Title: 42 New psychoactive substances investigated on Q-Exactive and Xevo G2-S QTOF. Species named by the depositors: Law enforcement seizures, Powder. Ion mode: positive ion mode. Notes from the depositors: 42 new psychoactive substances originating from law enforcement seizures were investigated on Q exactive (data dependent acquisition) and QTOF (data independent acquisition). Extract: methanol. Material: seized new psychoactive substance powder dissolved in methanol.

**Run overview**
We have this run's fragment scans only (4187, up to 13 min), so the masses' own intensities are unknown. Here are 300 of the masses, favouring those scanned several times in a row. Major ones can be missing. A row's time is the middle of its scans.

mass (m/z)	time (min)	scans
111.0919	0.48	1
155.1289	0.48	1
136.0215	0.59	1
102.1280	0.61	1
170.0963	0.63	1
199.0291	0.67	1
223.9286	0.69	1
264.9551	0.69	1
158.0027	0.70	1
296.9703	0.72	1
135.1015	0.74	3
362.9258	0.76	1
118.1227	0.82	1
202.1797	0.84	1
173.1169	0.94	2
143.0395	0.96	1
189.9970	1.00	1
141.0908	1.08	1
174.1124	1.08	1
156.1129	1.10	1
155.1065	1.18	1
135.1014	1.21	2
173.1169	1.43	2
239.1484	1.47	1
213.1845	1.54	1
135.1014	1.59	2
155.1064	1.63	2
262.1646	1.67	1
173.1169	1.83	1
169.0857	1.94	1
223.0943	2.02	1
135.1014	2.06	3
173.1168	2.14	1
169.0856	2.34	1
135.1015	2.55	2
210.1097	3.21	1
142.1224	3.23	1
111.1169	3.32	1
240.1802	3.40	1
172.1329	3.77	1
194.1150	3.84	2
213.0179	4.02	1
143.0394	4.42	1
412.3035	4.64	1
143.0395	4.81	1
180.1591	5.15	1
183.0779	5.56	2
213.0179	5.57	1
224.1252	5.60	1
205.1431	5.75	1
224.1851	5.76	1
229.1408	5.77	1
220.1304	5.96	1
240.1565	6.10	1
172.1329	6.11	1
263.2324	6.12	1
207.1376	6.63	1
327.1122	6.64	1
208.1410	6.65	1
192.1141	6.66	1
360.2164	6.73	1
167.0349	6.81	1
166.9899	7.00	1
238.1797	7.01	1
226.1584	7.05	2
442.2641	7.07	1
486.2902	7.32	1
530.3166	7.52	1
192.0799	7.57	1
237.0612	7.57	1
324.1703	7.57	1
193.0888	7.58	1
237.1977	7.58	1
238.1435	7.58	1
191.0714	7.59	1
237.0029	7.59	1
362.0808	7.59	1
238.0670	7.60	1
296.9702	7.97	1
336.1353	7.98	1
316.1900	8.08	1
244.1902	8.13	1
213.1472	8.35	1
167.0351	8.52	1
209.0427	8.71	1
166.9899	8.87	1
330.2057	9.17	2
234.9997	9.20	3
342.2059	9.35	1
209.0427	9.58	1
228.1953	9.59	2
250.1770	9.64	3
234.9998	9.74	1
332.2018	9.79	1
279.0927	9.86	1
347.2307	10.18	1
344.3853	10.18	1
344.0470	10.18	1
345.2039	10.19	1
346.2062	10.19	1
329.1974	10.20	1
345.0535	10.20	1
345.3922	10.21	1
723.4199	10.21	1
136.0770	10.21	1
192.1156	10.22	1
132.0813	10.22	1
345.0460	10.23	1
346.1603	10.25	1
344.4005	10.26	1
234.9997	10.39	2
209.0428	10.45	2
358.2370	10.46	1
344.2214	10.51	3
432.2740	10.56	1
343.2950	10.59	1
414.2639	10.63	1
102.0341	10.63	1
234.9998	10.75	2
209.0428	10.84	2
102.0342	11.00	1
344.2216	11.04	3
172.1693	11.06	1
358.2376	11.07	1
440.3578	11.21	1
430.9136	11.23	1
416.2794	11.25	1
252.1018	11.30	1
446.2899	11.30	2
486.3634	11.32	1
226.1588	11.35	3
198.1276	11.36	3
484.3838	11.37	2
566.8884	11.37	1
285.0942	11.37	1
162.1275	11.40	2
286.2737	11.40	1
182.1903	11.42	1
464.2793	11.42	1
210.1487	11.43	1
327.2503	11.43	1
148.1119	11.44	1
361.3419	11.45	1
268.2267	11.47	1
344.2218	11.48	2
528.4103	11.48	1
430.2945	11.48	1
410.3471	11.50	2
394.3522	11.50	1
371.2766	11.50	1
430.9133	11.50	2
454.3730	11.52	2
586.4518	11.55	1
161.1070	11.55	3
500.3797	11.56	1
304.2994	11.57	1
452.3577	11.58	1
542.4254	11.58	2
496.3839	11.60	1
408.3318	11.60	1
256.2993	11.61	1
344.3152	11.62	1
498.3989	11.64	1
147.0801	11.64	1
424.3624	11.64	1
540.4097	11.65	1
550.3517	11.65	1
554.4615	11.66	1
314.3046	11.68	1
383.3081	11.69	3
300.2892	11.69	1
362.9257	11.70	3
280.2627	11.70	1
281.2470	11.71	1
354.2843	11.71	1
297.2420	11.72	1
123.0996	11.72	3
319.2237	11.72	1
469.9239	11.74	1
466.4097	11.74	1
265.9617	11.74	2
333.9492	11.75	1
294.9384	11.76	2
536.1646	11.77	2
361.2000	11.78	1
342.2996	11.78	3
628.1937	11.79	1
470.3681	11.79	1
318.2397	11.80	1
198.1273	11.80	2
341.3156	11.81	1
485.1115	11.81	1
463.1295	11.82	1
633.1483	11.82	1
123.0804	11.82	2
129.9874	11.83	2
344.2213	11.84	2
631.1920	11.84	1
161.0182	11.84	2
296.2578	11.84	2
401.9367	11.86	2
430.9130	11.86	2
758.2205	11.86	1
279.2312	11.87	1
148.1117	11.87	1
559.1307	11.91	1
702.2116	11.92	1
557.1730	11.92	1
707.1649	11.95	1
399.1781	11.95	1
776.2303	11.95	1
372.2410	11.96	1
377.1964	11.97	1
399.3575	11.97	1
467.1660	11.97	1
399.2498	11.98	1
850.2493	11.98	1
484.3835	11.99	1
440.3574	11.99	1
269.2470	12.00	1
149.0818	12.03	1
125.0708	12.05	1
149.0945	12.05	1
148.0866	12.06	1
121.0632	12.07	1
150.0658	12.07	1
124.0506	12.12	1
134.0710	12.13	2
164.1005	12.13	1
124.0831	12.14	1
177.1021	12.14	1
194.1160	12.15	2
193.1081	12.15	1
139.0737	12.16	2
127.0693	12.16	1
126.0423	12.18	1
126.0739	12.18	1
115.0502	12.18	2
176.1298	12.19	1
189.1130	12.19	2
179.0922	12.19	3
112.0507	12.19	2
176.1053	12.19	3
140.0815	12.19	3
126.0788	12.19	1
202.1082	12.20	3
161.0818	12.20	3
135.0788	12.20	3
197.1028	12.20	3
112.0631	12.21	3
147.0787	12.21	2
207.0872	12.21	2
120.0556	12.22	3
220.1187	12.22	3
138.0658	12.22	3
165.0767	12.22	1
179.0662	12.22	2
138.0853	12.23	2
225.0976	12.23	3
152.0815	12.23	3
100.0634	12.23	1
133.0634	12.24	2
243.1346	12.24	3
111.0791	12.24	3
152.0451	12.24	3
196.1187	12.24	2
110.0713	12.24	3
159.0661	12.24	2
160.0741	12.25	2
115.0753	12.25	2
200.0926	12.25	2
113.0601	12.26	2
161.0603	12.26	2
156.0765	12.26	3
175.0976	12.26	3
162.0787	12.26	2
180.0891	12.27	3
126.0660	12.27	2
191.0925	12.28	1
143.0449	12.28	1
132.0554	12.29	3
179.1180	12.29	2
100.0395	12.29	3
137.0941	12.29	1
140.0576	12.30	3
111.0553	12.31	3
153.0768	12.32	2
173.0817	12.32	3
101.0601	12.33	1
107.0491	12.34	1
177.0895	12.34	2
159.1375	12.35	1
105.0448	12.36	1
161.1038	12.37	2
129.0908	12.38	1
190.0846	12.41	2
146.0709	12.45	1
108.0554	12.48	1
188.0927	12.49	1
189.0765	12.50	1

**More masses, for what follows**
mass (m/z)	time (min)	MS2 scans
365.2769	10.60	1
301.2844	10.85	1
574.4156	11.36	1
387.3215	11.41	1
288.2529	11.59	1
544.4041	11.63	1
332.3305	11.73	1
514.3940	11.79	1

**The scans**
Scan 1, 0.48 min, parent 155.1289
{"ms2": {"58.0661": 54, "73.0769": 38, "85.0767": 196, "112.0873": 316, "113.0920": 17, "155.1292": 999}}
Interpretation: [M+H]+ of C7H14N4; a weak lead is 1,3,6,8-tetrazatricyclo[4.3.1.13,8]undecane, C1CN2CN3CN1CN(C2)C3 or something close to it.
Candidates, with the chance of each: 39% 1,3,6,8-tetrazatricyclo[4.3.1.13,8]undecane, C1CN2CN3CN1CN(C2)C3 as [M+H]+ | 8% 2-methyl-1,3,5,7-tetrazatricyclo[3.3.1.13,7]decane, CC1N2CN3CN(C2)CN1C3 as [M+H]+ | 5% 1-methyl-3,5,7-triaza-1-azoniatricyclo[3.3.1.13,7]decane, C[N+]12CN3CN(CN(C3)C1)C2 as [M]+ | 48% none of these
Peaks: m/z 58.0661 C3H8N+ | m/z 73.0769 C3H9N2+ | m/z 85.0767 C4H9N2+ | m/z 112.0873 C5H10N3+ | m/z 155.1292 precursor

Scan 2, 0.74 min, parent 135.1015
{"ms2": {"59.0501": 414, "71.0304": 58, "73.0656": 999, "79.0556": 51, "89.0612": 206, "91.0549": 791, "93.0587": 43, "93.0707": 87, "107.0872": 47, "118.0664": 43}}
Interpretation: [M+H]+ of C6H14O3, probably 2-(2-Ethoxyethoxy)ethanol, CCOCCOCCO. Class: Organooxygen compounds. A better scan would help confirm this.
Candidates for C6H14O3 [M+H]+, with the chance of each: 76% 2-(2-Ethoxyethoxy)ethanol, CCOCCOCCO | 24% none of these
Peaks: m/z 59.0501 C3H7O+ | m/z 73.0656 C4H9O+ from *CCOCC

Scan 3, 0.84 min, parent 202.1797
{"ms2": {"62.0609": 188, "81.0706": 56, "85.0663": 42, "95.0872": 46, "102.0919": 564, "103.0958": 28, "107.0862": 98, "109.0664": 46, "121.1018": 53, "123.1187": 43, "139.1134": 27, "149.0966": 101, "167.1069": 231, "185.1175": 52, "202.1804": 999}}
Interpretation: Tentatively 4-Hydroxy-1-(2-hydroxyethyl)-2,2,6,6-tetramethylpiperidine, CC1(C)CC(O)CC(C)(C)N1CCO (C11H23NO2, [M+H]+).
Candidates for C11H23NO2 [M+H]+, with the chance of each: 53% 4-Hydroxy-1-(2-hydroxyethyl)-2,2,6,6-tetramethylpiperidine, CC1(C)CC(O)CC(C)(C)N1CCO | 4% 1-(methoxymethyl)-2,2,6,6-tetramethylpiperidin-4-ol, COCN1C(C)(C)CC(O)CC1(C)C | 43% none of these
Peaks: m/z 62.0609 C2H8NO+ | m/z 81.0706 C6H9+ | m/z 102.0919 C5H12NO+ | m/z 107.0862 C8H11+ | m/z 121.1018 C9H13+ | m/z 202.1804 precursor

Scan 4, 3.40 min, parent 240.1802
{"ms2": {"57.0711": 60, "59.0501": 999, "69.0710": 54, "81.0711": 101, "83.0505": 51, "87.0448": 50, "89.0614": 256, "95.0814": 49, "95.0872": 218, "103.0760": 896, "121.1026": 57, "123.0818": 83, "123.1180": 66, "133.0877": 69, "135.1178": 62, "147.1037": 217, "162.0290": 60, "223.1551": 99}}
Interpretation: Tentatively Tetraglyme, COCCOCCOCCOCCOC (C10H22O5, [M+NH4]+). Class: Organooxygen compounds.
Candidates for C10H22O5 [M+NH4]+, with the chance of each: 64% Tetraglyme, COCCOCCOCCOCCOC | 36% none of these
Peaks: m/z 59.0501 C3H7O+ | m/z 69.0710 C5H9+ | m/z 87.0448 C4H7O2+ | m/z 103.0760 C5H11O2+ | m/z 123.1180 C9H15+ | m/z 223.1551 C10H23O5+

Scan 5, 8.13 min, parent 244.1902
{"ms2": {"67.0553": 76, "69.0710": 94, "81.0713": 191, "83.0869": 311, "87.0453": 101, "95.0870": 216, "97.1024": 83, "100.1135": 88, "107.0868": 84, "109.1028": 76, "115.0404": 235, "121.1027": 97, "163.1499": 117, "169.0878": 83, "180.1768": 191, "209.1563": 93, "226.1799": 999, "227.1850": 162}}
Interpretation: [M+H]+ of C13H25NO3; a weak lead is N-Undecanoylglycine, CCCCCCCCCCC(=O)NCC(=O)O or something close to it.

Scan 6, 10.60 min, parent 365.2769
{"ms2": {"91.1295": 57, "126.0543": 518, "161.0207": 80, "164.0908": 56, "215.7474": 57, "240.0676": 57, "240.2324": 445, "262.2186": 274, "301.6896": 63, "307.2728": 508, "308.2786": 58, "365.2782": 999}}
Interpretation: [M+Na]+ of C19H38N2O3: Lauramidopropyl betaine, CCCCCCCCCCCC(=O)NCCC[N+](C)(C)CC(=O)[O-], or an isomer much like it. Class: Carboxylic acids and derivatives.
Peaks: m/z 126.0543 C6H8NO2+ | m/z 240.2324 C15H30NO+ | m/z 262.2186 C17H28NO+ | m/z 307.2728 C17H36N2NaO+ | m/z 365.2782 precursor

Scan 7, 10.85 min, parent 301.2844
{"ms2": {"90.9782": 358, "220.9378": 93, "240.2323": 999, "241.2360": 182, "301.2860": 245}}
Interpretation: [M+H]+ of C17H36N2O2; a weak lead is lauramidopropyl dimethylamine oxide, CCCCCCCCCCCC(=O)NCCC[N+](C)(C)[O-] or something close to it.
Peaks: m/z 240.2323 C15H30NO+ | m/z 301.2860 precursor

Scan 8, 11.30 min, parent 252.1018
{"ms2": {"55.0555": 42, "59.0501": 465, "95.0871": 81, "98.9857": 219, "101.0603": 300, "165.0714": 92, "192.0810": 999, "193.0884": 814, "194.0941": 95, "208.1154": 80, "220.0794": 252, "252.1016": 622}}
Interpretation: Tentatively methyl benzo[b][1]benzazepine-11-carboxylate, COC(=O)N1c2ccccc2C=Cc2ccccc21 (C16H13NO2, [M+H]+).
Candidates for C16H13NO2 [M+H]+, with the chance of each: 59% methyl benzo[b][1]benzazepine-11-carboxylate, COC(=O)N1c2ccccc2C=Cc2ccccc21 | 41% none of these
Peaks: m/z 59.0501 C3H7O+ | m/z 192.0810 C14H10N+ | m/z 193.0884 C14H11N+• | m/z 252.1016 precursor

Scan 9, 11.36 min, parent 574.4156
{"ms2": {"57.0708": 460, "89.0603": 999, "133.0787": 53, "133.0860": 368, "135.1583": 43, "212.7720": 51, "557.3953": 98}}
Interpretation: Tentatively CCCCCCCOCCOCCOCCOCCOCCOCCOCCOCCOCCOCCO (C27H56O11, [M+NH4]+). Class: Organooxygen compounds.
Candidates for C27H56O11 [M+NH4]+, with the chance of each: 62% CCCCCCCOCCOCCOCCOCCOCCOCCOCCOCCOCCOCCO | 38% none of these
Peaks: m/z 57.0708 C4H9+ | m/z 89.0603 C4H9O2+ | m/z 133.0860 C6H13O3+

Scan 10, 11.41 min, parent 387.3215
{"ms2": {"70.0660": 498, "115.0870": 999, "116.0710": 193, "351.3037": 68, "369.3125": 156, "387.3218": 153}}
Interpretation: [M+H]+ of C21H42N2O4; a weak lead is 3-hydroxyhexadecanoyl ornithine, CCCCCCCCCCCCCC(O)CC(=O)NC(CCCN)C(=O)O or something close to it. Class: Carboxylic acids and derivatives.
Peaks: m/z 70.0660 C4H8N+ | m/z 115.0870 C5H11N2O+ | m/z 116.0710 C5H10NO2+ | m/z 369.3125 C21H41N2O3+ | m/z 387.3218 precursor

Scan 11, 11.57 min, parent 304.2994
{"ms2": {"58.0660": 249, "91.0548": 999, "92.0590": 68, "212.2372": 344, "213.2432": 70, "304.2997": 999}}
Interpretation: [M]+ of C21H38N: Benzododecinium, CCCCCCCCCCCC[N+](C)(C)Cc1ccccc1, or an isomer much like it. Class: Benzene and substituted derivatives.
Peaks: m/z 58.0660 C3H8N+ | m/z 91.0548 C7H7+ | m/z 212.2372 C14H30N+ | m/z 304.2997 precursor

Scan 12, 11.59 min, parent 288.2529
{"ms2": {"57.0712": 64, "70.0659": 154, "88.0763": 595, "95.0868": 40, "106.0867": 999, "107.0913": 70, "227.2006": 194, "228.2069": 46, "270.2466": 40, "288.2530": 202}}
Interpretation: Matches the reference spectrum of Lauryl diethanolamide. Formula C16H33NO3, ion [M+H]+, structure CCCCCCCCCCCC(=O)N(CCO)CCO. Branching and double-bond position are not determined by this spectrum. Compound class: Lipids and lipid-like molecules > Fatty Acyls.
Peaks: m/z 70.0659 C4H8N+ | m/z 88.0763 C4H10NO+ | m/z 106.0867 C4H12NO2+ | m/z 227.2006 C14H27O2+ | m/z 288.2530 precursor

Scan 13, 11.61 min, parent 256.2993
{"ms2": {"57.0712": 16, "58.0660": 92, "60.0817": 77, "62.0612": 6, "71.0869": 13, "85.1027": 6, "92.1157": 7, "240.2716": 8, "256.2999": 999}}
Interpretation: [M]+ of C17H38N: Trimethyltetradecylammonium, CCCCCCCCCCCCCC[N+](C)(C)C, or an isomer much like it. Class: Organonitrogen compounds.
Peaks: m/z 58.0660 C3H8N+ | m/z 60.0817 C3H10N+ | m/z 256.2999 precursor

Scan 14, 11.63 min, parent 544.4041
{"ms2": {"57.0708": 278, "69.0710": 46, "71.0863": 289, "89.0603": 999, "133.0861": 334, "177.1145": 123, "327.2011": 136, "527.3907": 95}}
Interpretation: Tentatively CCCCCCCCOCCOCCOCCOCCOCCOCCOCCOCCOCCO (C26H54O10, [M+NH4]+). Class: Organooxygen compounds.
Candidates for C26H54O10 [M+NH4]+, with the chance of each: 56% CCCCCCCCOCCOCCOCCOCCOCCOCCOCCOCCOCCO | 7% CCCCC(CC)COCCOCCOCCOCCOCCOCCOCCOCCOCCO | 37% none of these
Peaks: m/z 57.0708 C4H9+ | m/z 69.0710 C5H9+ | m/z 71.0863 C5H11+ | m/z 89.0603 C4H9O2+ | m/z 133.0861 C6H13O3+ | m/z 177.1145 C11H15NO+• | m/z 327.2011 C14H31O8+

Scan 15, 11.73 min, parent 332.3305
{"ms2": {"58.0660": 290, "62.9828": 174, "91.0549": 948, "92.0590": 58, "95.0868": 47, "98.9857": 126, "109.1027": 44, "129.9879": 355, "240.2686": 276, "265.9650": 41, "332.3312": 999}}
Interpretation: [M]+ of C23H42N; a weak lead is Benzyl-dimethyl-tetradecylammonium, CCCCCCCCCCCCCC[N+](C)(C)Cc1ccccc1 or something close to it. Class: Benzene and substituted derivatives. A better scan would help confirm this.
Peaks: m/z 58.0660 C3H8N+ | m/z 91.0549 C7H7+ | m/z 240.2686 C16H34N+ | m/z 332.3312 precursor

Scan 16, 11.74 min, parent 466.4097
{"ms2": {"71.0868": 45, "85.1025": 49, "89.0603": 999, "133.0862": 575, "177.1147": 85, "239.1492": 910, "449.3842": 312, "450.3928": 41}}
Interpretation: [M+NH4]+ of C25H52O6; a weak lead is CCCCCCCCCCCCCCCOCCOCCOCCOCCOCCO or something close to it. Class: Organooxygen compounds.
Peaks: m/z 239.1492 C10H23O6+ | m/z 449.3842 C25H53O6+

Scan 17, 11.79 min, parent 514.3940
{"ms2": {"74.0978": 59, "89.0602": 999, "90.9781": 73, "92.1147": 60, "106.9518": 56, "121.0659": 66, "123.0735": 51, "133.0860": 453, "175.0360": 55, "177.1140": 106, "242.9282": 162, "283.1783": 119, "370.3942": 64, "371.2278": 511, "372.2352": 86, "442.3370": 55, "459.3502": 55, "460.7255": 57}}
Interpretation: Tentatively CCCCCCCCCOCCOCCOCCOCCOCCOCCOCCOCCO (C25H52O9, [M+NH4]+). Class: Organooxygen compounds. A better scan would help confirm this.
Candidates for C25H52O9 [M+NH4]+, with the chance of each: 57% CCCCCCCCCOCCOCCOCCOCCOCCOCCOCCOCCO | 43% none of these
Peaks: m/z 89.0602 C4H9O2+ | m/z 121.0659 C8H9O+ | m/z 133.0860 C6H13O3+ | m/z 371.2278 C16H35O9+

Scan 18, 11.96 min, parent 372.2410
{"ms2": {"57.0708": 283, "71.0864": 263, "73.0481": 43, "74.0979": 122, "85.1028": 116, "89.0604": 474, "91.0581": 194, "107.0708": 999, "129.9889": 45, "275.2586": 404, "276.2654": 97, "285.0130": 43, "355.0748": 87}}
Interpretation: [M+NH4]+ of C16H34O6S; a weak lead is 2-(2-dodecoxyethoxy)ethyl hydrogen sulfate, CCCCCCCCCCCCOCCOCCOS(=O)(=O)O or something close to it. Class: Organic sulfuric acids and derivatives.
Peaks: m/z 57.0708 C4H9+ | m/z 71.0864 C5H11+ | m/z 89.0604 C4H9O2+ | m/z 91.0581 C4H11S+ | m/z 107.0708 C4H11O3+ | m/z 275.2586 C16H35O3+

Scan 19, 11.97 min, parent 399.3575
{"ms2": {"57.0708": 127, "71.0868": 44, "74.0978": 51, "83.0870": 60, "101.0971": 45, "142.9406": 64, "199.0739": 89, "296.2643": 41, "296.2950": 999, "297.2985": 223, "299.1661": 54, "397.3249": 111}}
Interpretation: [M+H]+ of C23H46N2O3; a weak lead is pendecamaine, CCCCCCCCCCCCCCCC(=O)NCCC[N+](C)(C)CC(=O)[O-] or something close to it.
Peaks: m/z 57.0708 C4H9+ | m/z 101.0971 C6H13O+ | m/z 296.2950 C19H38NO+

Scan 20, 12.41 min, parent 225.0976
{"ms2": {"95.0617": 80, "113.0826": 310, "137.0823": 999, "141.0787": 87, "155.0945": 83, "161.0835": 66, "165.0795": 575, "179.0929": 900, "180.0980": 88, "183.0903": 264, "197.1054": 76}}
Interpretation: Likely formula C9H12N4O3 ([M+H]+, ion C9H13N4O3+).
Peaks: m/z 113.0826 C4H9N4+ | m/z 137.0823 C6H9N4+ | m/z 161.0835 C8H9N4+ | m/z 179.0929 C8H11N4O+

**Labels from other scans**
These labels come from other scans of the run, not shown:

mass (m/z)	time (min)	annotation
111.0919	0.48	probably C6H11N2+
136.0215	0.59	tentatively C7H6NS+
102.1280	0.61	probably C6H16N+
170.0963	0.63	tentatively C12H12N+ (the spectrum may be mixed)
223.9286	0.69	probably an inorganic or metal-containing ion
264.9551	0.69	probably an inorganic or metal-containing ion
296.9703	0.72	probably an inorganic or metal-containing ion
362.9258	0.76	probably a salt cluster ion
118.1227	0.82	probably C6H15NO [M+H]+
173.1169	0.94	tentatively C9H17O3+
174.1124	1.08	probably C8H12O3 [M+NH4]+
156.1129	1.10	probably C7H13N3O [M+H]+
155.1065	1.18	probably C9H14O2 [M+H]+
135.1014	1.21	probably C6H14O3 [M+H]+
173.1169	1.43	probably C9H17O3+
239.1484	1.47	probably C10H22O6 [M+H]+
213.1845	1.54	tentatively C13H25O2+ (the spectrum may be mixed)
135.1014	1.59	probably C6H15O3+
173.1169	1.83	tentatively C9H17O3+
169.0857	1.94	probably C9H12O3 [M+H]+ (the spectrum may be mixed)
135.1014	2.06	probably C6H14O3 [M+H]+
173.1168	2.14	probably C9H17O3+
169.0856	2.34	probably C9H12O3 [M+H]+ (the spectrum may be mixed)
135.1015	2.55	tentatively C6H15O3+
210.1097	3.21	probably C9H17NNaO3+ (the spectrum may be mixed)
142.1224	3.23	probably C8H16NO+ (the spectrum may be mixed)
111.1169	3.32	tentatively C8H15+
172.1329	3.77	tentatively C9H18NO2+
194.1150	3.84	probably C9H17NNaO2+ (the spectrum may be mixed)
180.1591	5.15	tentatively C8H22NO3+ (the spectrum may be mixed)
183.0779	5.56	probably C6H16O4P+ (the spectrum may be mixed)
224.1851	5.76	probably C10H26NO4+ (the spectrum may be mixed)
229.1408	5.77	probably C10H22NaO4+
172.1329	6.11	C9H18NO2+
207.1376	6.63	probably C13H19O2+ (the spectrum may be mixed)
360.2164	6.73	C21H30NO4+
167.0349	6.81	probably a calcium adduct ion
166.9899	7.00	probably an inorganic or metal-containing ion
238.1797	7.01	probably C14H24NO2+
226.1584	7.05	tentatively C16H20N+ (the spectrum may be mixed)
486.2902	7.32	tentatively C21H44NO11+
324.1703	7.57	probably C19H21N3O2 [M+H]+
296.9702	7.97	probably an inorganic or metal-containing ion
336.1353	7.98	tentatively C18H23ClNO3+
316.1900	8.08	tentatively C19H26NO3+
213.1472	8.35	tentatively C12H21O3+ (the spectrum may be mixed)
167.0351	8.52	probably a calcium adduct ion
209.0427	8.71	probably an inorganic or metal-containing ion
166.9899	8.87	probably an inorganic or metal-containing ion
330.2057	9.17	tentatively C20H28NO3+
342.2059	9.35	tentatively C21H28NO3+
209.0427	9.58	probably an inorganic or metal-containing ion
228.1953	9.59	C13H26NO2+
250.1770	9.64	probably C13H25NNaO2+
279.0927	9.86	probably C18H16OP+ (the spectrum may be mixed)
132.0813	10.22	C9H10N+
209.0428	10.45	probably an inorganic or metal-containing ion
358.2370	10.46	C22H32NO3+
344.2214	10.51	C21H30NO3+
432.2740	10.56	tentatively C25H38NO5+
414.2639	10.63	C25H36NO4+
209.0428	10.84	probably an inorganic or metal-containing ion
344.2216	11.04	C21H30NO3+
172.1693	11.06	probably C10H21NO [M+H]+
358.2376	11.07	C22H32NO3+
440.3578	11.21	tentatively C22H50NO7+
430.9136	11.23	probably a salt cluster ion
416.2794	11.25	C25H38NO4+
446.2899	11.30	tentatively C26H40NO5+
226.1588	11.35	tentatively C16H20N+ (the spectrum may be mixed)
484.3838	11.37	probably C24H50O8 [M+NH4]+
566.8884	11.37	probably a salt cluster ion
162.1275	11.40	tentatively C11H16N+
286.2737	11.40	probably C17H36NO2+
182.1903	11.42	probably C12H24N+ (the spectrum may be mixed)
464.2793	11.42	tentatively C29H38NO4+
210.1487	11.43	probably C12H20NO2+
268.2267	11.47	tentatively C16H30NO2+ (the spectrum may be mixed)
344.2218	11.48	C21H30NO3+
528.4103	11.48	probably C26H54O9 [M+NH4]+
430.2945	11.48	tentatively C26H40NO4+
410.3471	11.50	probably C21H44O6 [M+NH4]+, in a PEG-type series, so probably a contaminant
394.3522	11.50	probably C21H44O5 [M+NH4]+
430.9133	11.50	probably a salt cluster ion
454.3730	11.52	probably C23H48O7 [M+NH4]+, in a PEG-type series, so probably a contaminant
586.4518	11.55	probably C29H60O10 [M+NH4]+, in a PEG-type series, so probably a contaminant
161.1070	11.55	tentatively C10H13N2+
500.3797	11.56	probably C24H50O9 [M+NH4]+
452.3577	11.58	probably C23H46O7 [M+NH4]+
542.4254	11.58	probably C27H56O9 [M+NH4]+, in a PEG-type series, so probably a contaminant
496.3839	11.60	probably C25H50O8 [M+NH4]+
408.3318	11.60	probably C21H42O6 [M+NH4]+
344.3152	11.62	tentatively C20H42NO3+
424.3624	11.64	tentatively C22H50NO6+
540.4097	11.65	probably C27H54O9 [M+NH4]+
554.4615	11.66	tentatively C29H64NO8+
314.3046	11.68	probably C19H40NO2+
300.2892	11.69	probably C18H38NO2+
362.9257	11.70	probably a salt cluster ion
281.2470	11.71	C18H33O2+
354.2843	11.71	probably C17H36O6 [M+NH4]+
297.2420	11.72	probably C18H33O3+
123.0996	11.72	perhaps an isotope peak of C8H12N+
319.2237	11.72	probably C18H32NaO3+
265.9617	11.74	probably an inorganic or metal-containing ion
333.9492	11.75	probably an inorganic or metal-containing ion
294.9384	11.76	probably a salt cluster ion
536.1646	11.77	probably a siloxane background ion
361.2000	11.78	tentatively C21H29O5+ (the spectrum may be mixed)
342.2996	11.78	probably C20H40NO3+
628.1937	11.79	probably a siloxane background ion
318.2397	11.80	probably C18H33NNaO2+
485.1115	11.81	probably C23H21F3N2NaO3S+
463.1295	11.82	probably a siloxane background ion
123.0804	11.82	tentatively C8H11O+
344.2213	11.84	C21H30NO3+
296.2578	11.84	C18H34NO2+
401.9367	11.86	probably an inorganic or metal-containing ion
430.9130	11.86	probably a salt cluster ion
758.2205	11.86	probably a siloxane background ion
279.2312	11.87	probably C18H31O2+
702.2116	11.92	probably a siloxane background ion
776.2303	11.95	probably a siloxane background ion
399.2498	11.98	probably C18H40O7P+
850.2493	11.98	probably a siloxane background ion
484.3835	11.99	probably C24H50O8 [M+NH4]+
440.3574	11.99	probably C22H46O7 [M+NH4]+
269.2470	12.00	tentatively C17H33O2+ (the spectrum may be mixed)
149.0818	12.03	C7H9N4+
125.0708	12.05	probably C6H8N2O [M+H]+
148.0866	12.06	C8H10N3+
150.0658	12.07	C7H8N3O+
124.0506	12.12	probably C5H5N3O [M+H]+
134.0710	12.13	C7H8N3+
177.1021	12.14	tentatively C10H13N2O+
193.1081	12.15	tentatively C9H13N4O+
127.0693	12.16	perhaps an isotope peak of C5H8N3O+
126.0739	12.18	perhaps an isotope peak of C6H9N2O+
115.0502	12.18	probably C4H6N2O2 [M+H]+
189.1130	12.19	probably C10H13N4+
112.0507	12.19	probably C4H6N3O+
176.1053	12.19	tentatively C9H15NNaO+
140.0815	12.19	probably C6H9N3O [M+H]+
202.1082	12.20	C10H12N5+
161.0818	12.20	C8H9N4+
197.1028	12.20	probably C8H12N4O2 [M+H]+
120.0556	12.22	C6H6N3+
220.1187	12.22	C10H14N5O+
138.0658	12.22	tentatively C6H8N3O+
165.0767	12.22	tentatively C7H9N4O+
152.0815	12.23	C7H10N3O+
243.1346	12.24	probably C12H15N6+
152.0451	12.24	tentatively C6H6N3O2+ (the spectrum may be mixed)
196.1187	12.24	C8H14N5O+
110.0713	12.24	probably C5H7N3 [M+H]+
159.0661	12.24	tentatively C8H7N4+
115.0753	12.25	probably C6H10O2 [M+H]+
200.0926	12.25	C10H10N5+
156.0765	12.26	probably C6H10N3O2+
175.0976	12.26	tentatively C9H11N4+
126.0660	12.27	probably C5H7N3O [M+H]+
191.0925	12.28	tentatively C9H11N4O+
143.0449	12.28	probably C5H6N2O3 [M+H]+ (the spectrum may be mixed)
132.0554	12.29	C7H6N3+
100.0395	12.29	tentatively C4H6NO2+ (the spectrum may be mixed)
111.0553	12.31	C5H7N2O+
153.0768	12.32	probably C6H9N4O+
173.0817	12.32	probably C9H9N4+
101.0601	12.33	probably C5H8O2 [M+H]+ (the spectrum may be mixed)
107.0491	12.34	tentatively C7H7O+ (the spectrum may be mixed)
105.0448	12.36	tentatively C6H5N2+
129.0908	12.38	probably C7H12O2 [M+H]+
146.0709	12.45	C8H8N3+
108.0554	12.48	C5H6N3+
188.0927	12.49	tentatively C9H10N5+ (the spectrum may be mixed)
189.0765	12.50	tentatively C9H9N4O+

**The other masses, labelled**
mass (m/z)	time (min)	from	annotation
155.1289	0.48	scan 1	tentatively 1,3,6,8-tetrazatricyclo[4.3.1.13,8]undecane or an isomer, C7H14N4 [M+H]+, usually a lab contaminant
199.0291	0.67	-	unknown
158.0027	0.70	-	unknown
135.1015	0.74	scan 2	likely 2-(2-Ethoxyethoxy)ethanol, C6H14O3 [M+H]+, usually a lab contaminant
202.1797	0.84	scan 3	tentatively 4-Hydroxy-1-(2-hydroxyethyl)-2,2,6,6-tetramethylpiperidine, C11H23NO2 [M+H]+, usually a lab contaminant
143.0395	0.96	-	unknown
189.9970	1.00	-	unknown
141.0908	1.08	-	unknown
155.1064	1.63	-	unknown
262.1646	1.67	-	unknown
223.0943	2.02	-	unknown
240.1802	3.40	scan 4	tentatively Tetraglyme, C10H22O5 [M+NH4]+, usually a lab contaminant
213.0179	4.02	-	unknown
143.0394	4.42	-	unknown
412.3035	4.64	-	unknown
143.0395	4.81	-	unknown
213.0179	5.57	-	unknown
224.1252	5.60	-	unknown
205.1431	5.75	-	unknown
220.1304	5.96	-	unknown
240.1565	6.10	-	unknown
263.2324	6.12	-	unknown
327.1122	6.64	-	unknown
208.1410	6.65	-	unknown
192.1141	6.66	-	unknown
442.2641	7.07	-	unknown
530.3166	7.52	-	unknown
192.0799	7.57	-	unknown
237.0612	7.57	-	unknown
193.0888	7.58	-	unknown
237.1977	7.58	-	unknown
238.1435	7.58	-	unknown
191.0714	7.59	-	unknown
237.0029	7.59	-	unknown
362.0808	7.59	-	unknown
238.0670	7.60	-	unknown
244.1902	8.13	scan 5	tentatively N-Undecanoylglycine or an isomer, C13H25NO3 [M+H]+
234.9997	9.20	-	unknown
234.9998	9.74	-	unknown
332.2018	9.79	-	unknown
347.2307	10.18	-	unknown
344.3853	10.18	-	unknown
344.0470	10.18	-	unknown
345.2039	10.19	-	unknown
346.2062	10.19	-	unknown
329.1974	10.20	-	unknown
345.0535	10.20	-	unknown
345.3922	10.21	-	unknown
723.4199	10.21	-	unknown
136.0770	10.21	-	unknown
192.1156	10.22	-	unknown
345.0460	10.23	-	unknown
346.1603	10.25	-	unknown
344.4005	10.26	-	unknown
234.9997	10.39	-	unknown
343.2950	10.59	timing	probably [M+H]+ of the molecule that gives 365.2769 (Lauramidopropyl betaine or an isomer), usually a lab contaminant
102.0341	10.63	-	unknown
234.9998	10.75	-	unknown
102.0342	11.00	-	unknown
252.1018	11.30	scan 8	tentatively methyl benzo[b][1]benzazepine-11-carboxylate, C16H13NO2 [M+H]+
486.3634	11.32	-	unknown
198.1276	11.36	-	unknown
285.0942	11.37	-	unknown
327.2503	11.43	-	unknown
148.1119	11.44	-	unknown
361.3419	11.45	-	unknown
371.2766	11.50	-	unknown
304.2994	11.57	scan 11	Benzododecinium or an isomer, C21H38N [M]+, usually a lab contaminant
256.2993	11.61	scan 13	Trimethyltetradecylammonium or an isomer, C17H38N [M]+, usually a lab contaminant
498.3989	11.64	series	probably a PEG-type polymer or detergent, one of a series with steps of C2H4O
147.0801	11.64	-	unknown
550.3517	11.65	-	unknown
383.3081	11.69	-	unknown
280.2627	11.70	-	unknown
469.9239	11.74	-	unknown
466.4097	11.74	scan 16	tentatively CCCCCCCCCCCCCCCOCCOCCOCCOCCOCCO or an isomer, C25H52O6 [M+NH4]+, usually a lab contaminant
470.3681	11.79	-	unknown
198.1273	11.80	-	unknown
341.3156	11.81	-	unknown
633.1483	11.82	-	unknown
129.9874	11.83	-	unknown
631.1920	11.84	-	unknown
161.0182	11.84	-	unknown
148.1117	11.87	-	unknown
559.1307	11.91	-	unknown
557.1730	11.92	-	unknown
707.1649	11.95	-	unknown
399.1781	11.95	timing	probably [M+2Na-H]+ of the molecule that gives 372.2410 (tentatively 2-(2-dodecoxyethoxy)ethyl hydrogen sulfate or an isomer), usually a lab contaminant
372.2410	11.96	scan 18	tentatively 2-(2-dodecoxyethoxy)ethyl hydrogen sulfate or an isomer, C16H34O6S [M+NH4]+, usually a lab contaminant
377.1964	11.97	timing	probably [M+Na]+ of the molecule that gives 372.2410 (tentatively 2-(2-dodecoxyethoxy)ethyl hydrogen sulfate or an isomer), usually a lab contaminant
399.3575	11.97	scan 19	tentatively pendecamaine or an isomer, C23H46N2O3 [M+H]+, usually a lab contaminant
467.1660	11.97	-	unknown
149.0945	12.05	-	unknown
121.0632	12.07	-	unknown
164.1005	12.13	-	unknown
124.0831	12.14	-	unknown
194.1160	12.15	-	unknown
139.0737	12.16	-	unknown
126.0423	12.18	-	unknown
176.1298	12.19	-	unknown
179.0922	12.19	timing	probably [M+H-H2O]+ of the molecule that gives 197.1028 (C8H12N4O2)
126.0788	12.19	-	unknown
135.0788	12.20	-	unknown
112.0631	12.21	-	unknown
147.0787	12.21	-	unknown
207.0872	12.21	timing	probably [M+H-H2O]+ of the molecule that gives 225.0976 (C9H12N4O3)
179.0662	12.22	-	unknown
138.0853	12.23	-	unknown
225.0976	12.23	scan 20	probably C9H12N4O3 [M+H]+
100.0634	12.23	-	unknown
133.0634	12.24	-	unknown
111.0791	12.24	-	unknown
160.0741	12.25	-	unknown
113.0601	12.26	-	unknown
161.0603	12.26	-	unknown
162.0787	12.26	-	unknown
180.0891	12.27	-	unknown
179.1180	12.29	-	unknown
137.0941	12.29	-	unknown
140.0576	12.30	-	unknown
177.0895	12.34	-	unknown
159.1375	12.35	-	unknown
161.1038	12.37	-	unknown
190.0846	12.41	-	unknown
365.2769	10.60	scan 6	Lauramidopropyl betaine or an isomer, C19H38N2O3 [M+Na]+, usually a lab contaminant
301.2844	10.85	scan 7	tentatively lauramidopropyl dimethylamine oxide or an isomer, C17H36N2O2 [M+H]+, usually a lab contaminant
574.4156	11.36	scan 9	tentatively CCCCCCCOCCOCCOCCOCCOCCOCCOCCOCCOCCOCCO, C27H56O11 [M+NH4]+, usually a lab contaminant
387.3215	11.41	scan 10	tentatively 3-hydroxyhexadecanoyl ornithine or an isomer, C21H42N2O4 [M+H]+
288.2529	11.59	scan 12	putatively Lauryl diethanolamide or an isomer, C16H33NO3 [M+H]+, usually a lab contaminant
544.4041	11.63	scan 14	tentatively CCCCCCCCOCCOCCOCCOCCOCCOCCOCCOCCOCCO, C26H54O10 [M+NH4]+, usually a lab contaminant
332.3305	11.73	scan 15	tentatively Benzyl-dimethyl-tetradecylammonium or an isomer, C23H42N [M]+, usually a lab contaminant
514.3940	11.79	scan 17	tentatively CCCCCCCCCOCCOCCOCCOCCOCCOCCOCCOCCO, C25H52O9 [M+NH4]+, usually a lab contaminant

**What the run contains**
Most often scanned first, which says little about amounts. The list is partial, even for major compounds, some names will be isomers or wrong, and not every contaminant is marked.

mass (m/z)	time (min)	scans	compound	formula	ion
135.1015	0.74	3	likely 2-(2-Ethoxyethoxy)ethanol, usually a lab contaminant	C6H14O3	[M+H]+
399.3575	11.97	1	tentatively pendecamaine or an isomer, usually a lab contaminant	C23H46N2O3	[M+H]+
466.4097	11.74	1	tentatively CCCCCCCCCCCCCCCOCCOCCOCCOCCOCCO or an isomer, usually a lab contaminant	C25H52O6	[M+NH4]+
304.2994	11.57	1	Benzododecinium or an isomer, usually a lab contaminant	C21H38N	[M]+
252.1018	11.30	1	tentatively methyl benzo[b][1]benzazepine-11-carboxylate	C16H13NO2	[M+H]+
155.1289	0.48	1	tentatively 1,3,6,8-tetrazatricyclo[4.3.1.13,8]undecane or an isomer, usually a lab contaminant	C7H14N4	[M+H]+
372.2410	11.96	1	tentatively 2-(2-dodecoxyethoxy)ethyl hydrogen sulfate or an isomer, usually a lab contaminant	C16H34O6S	[M+NH4]+
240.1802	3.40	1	tentatively Tetraglyme, usually a lab contaminant	C10H22O5	[M+NH4]+
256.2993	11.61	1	Trimethyltetradecylammonium or an isomer, usually a lab contaminant	C17H38N	[M]+
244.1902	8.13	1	tentatively N-Undecanoylglycine or an isomer	C13H25NO3	[M+H]+
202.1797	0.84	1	tentatively 4-Hydroxy-1-(2-hydroxyethyl)-2,2,6,6-tetramethylpiperidine, usually a lab contaminant	C11H23NO2	[M+H]+
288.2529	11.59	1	putatively Lauryl diethanolamide or an isomer, usually a lab contaminant	C16H33NO3	[M+H]+
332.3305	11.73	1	tentatively Benzyl-dimethyl-tetradecylammonium or an isomer, usually a lab contaminant	C23H42N	[M]+
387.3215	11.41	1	tentatively 3-hydroxyhexadecanoyl ornithine or an isomer	C21H42N2O4	[M+H]+
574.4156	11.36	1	tentatively CCCCCCCOCCOCCOCCOCCOCCOCCOCCOCCOCCOCCO, usually a lab contaminant	C27H56O11	[M+NH4]+
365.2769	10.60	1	Lauramidopropyl betaine or an isomer, usually a lab contaminant	C19H38N2O3	[M+Na]+
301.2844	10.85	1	tentatively lauramidopropyl dimethylamine oxide or an isomer, usually a lab contaminant	C17H36N2O2	[M+H]+
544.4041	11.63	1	tentatively CCCCCCCCOCCOCCOCCOCCOCCOCCOCCOCCOCCO, usually a lab contaminant	C26H54O10	[M+NH4]+
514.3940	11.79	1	tentatively CCCCCCCCCOCCOCCOCCOCCOCCOCCOCCOCCO, usually a lab contaminant	C25H52O9	[M+NH4]+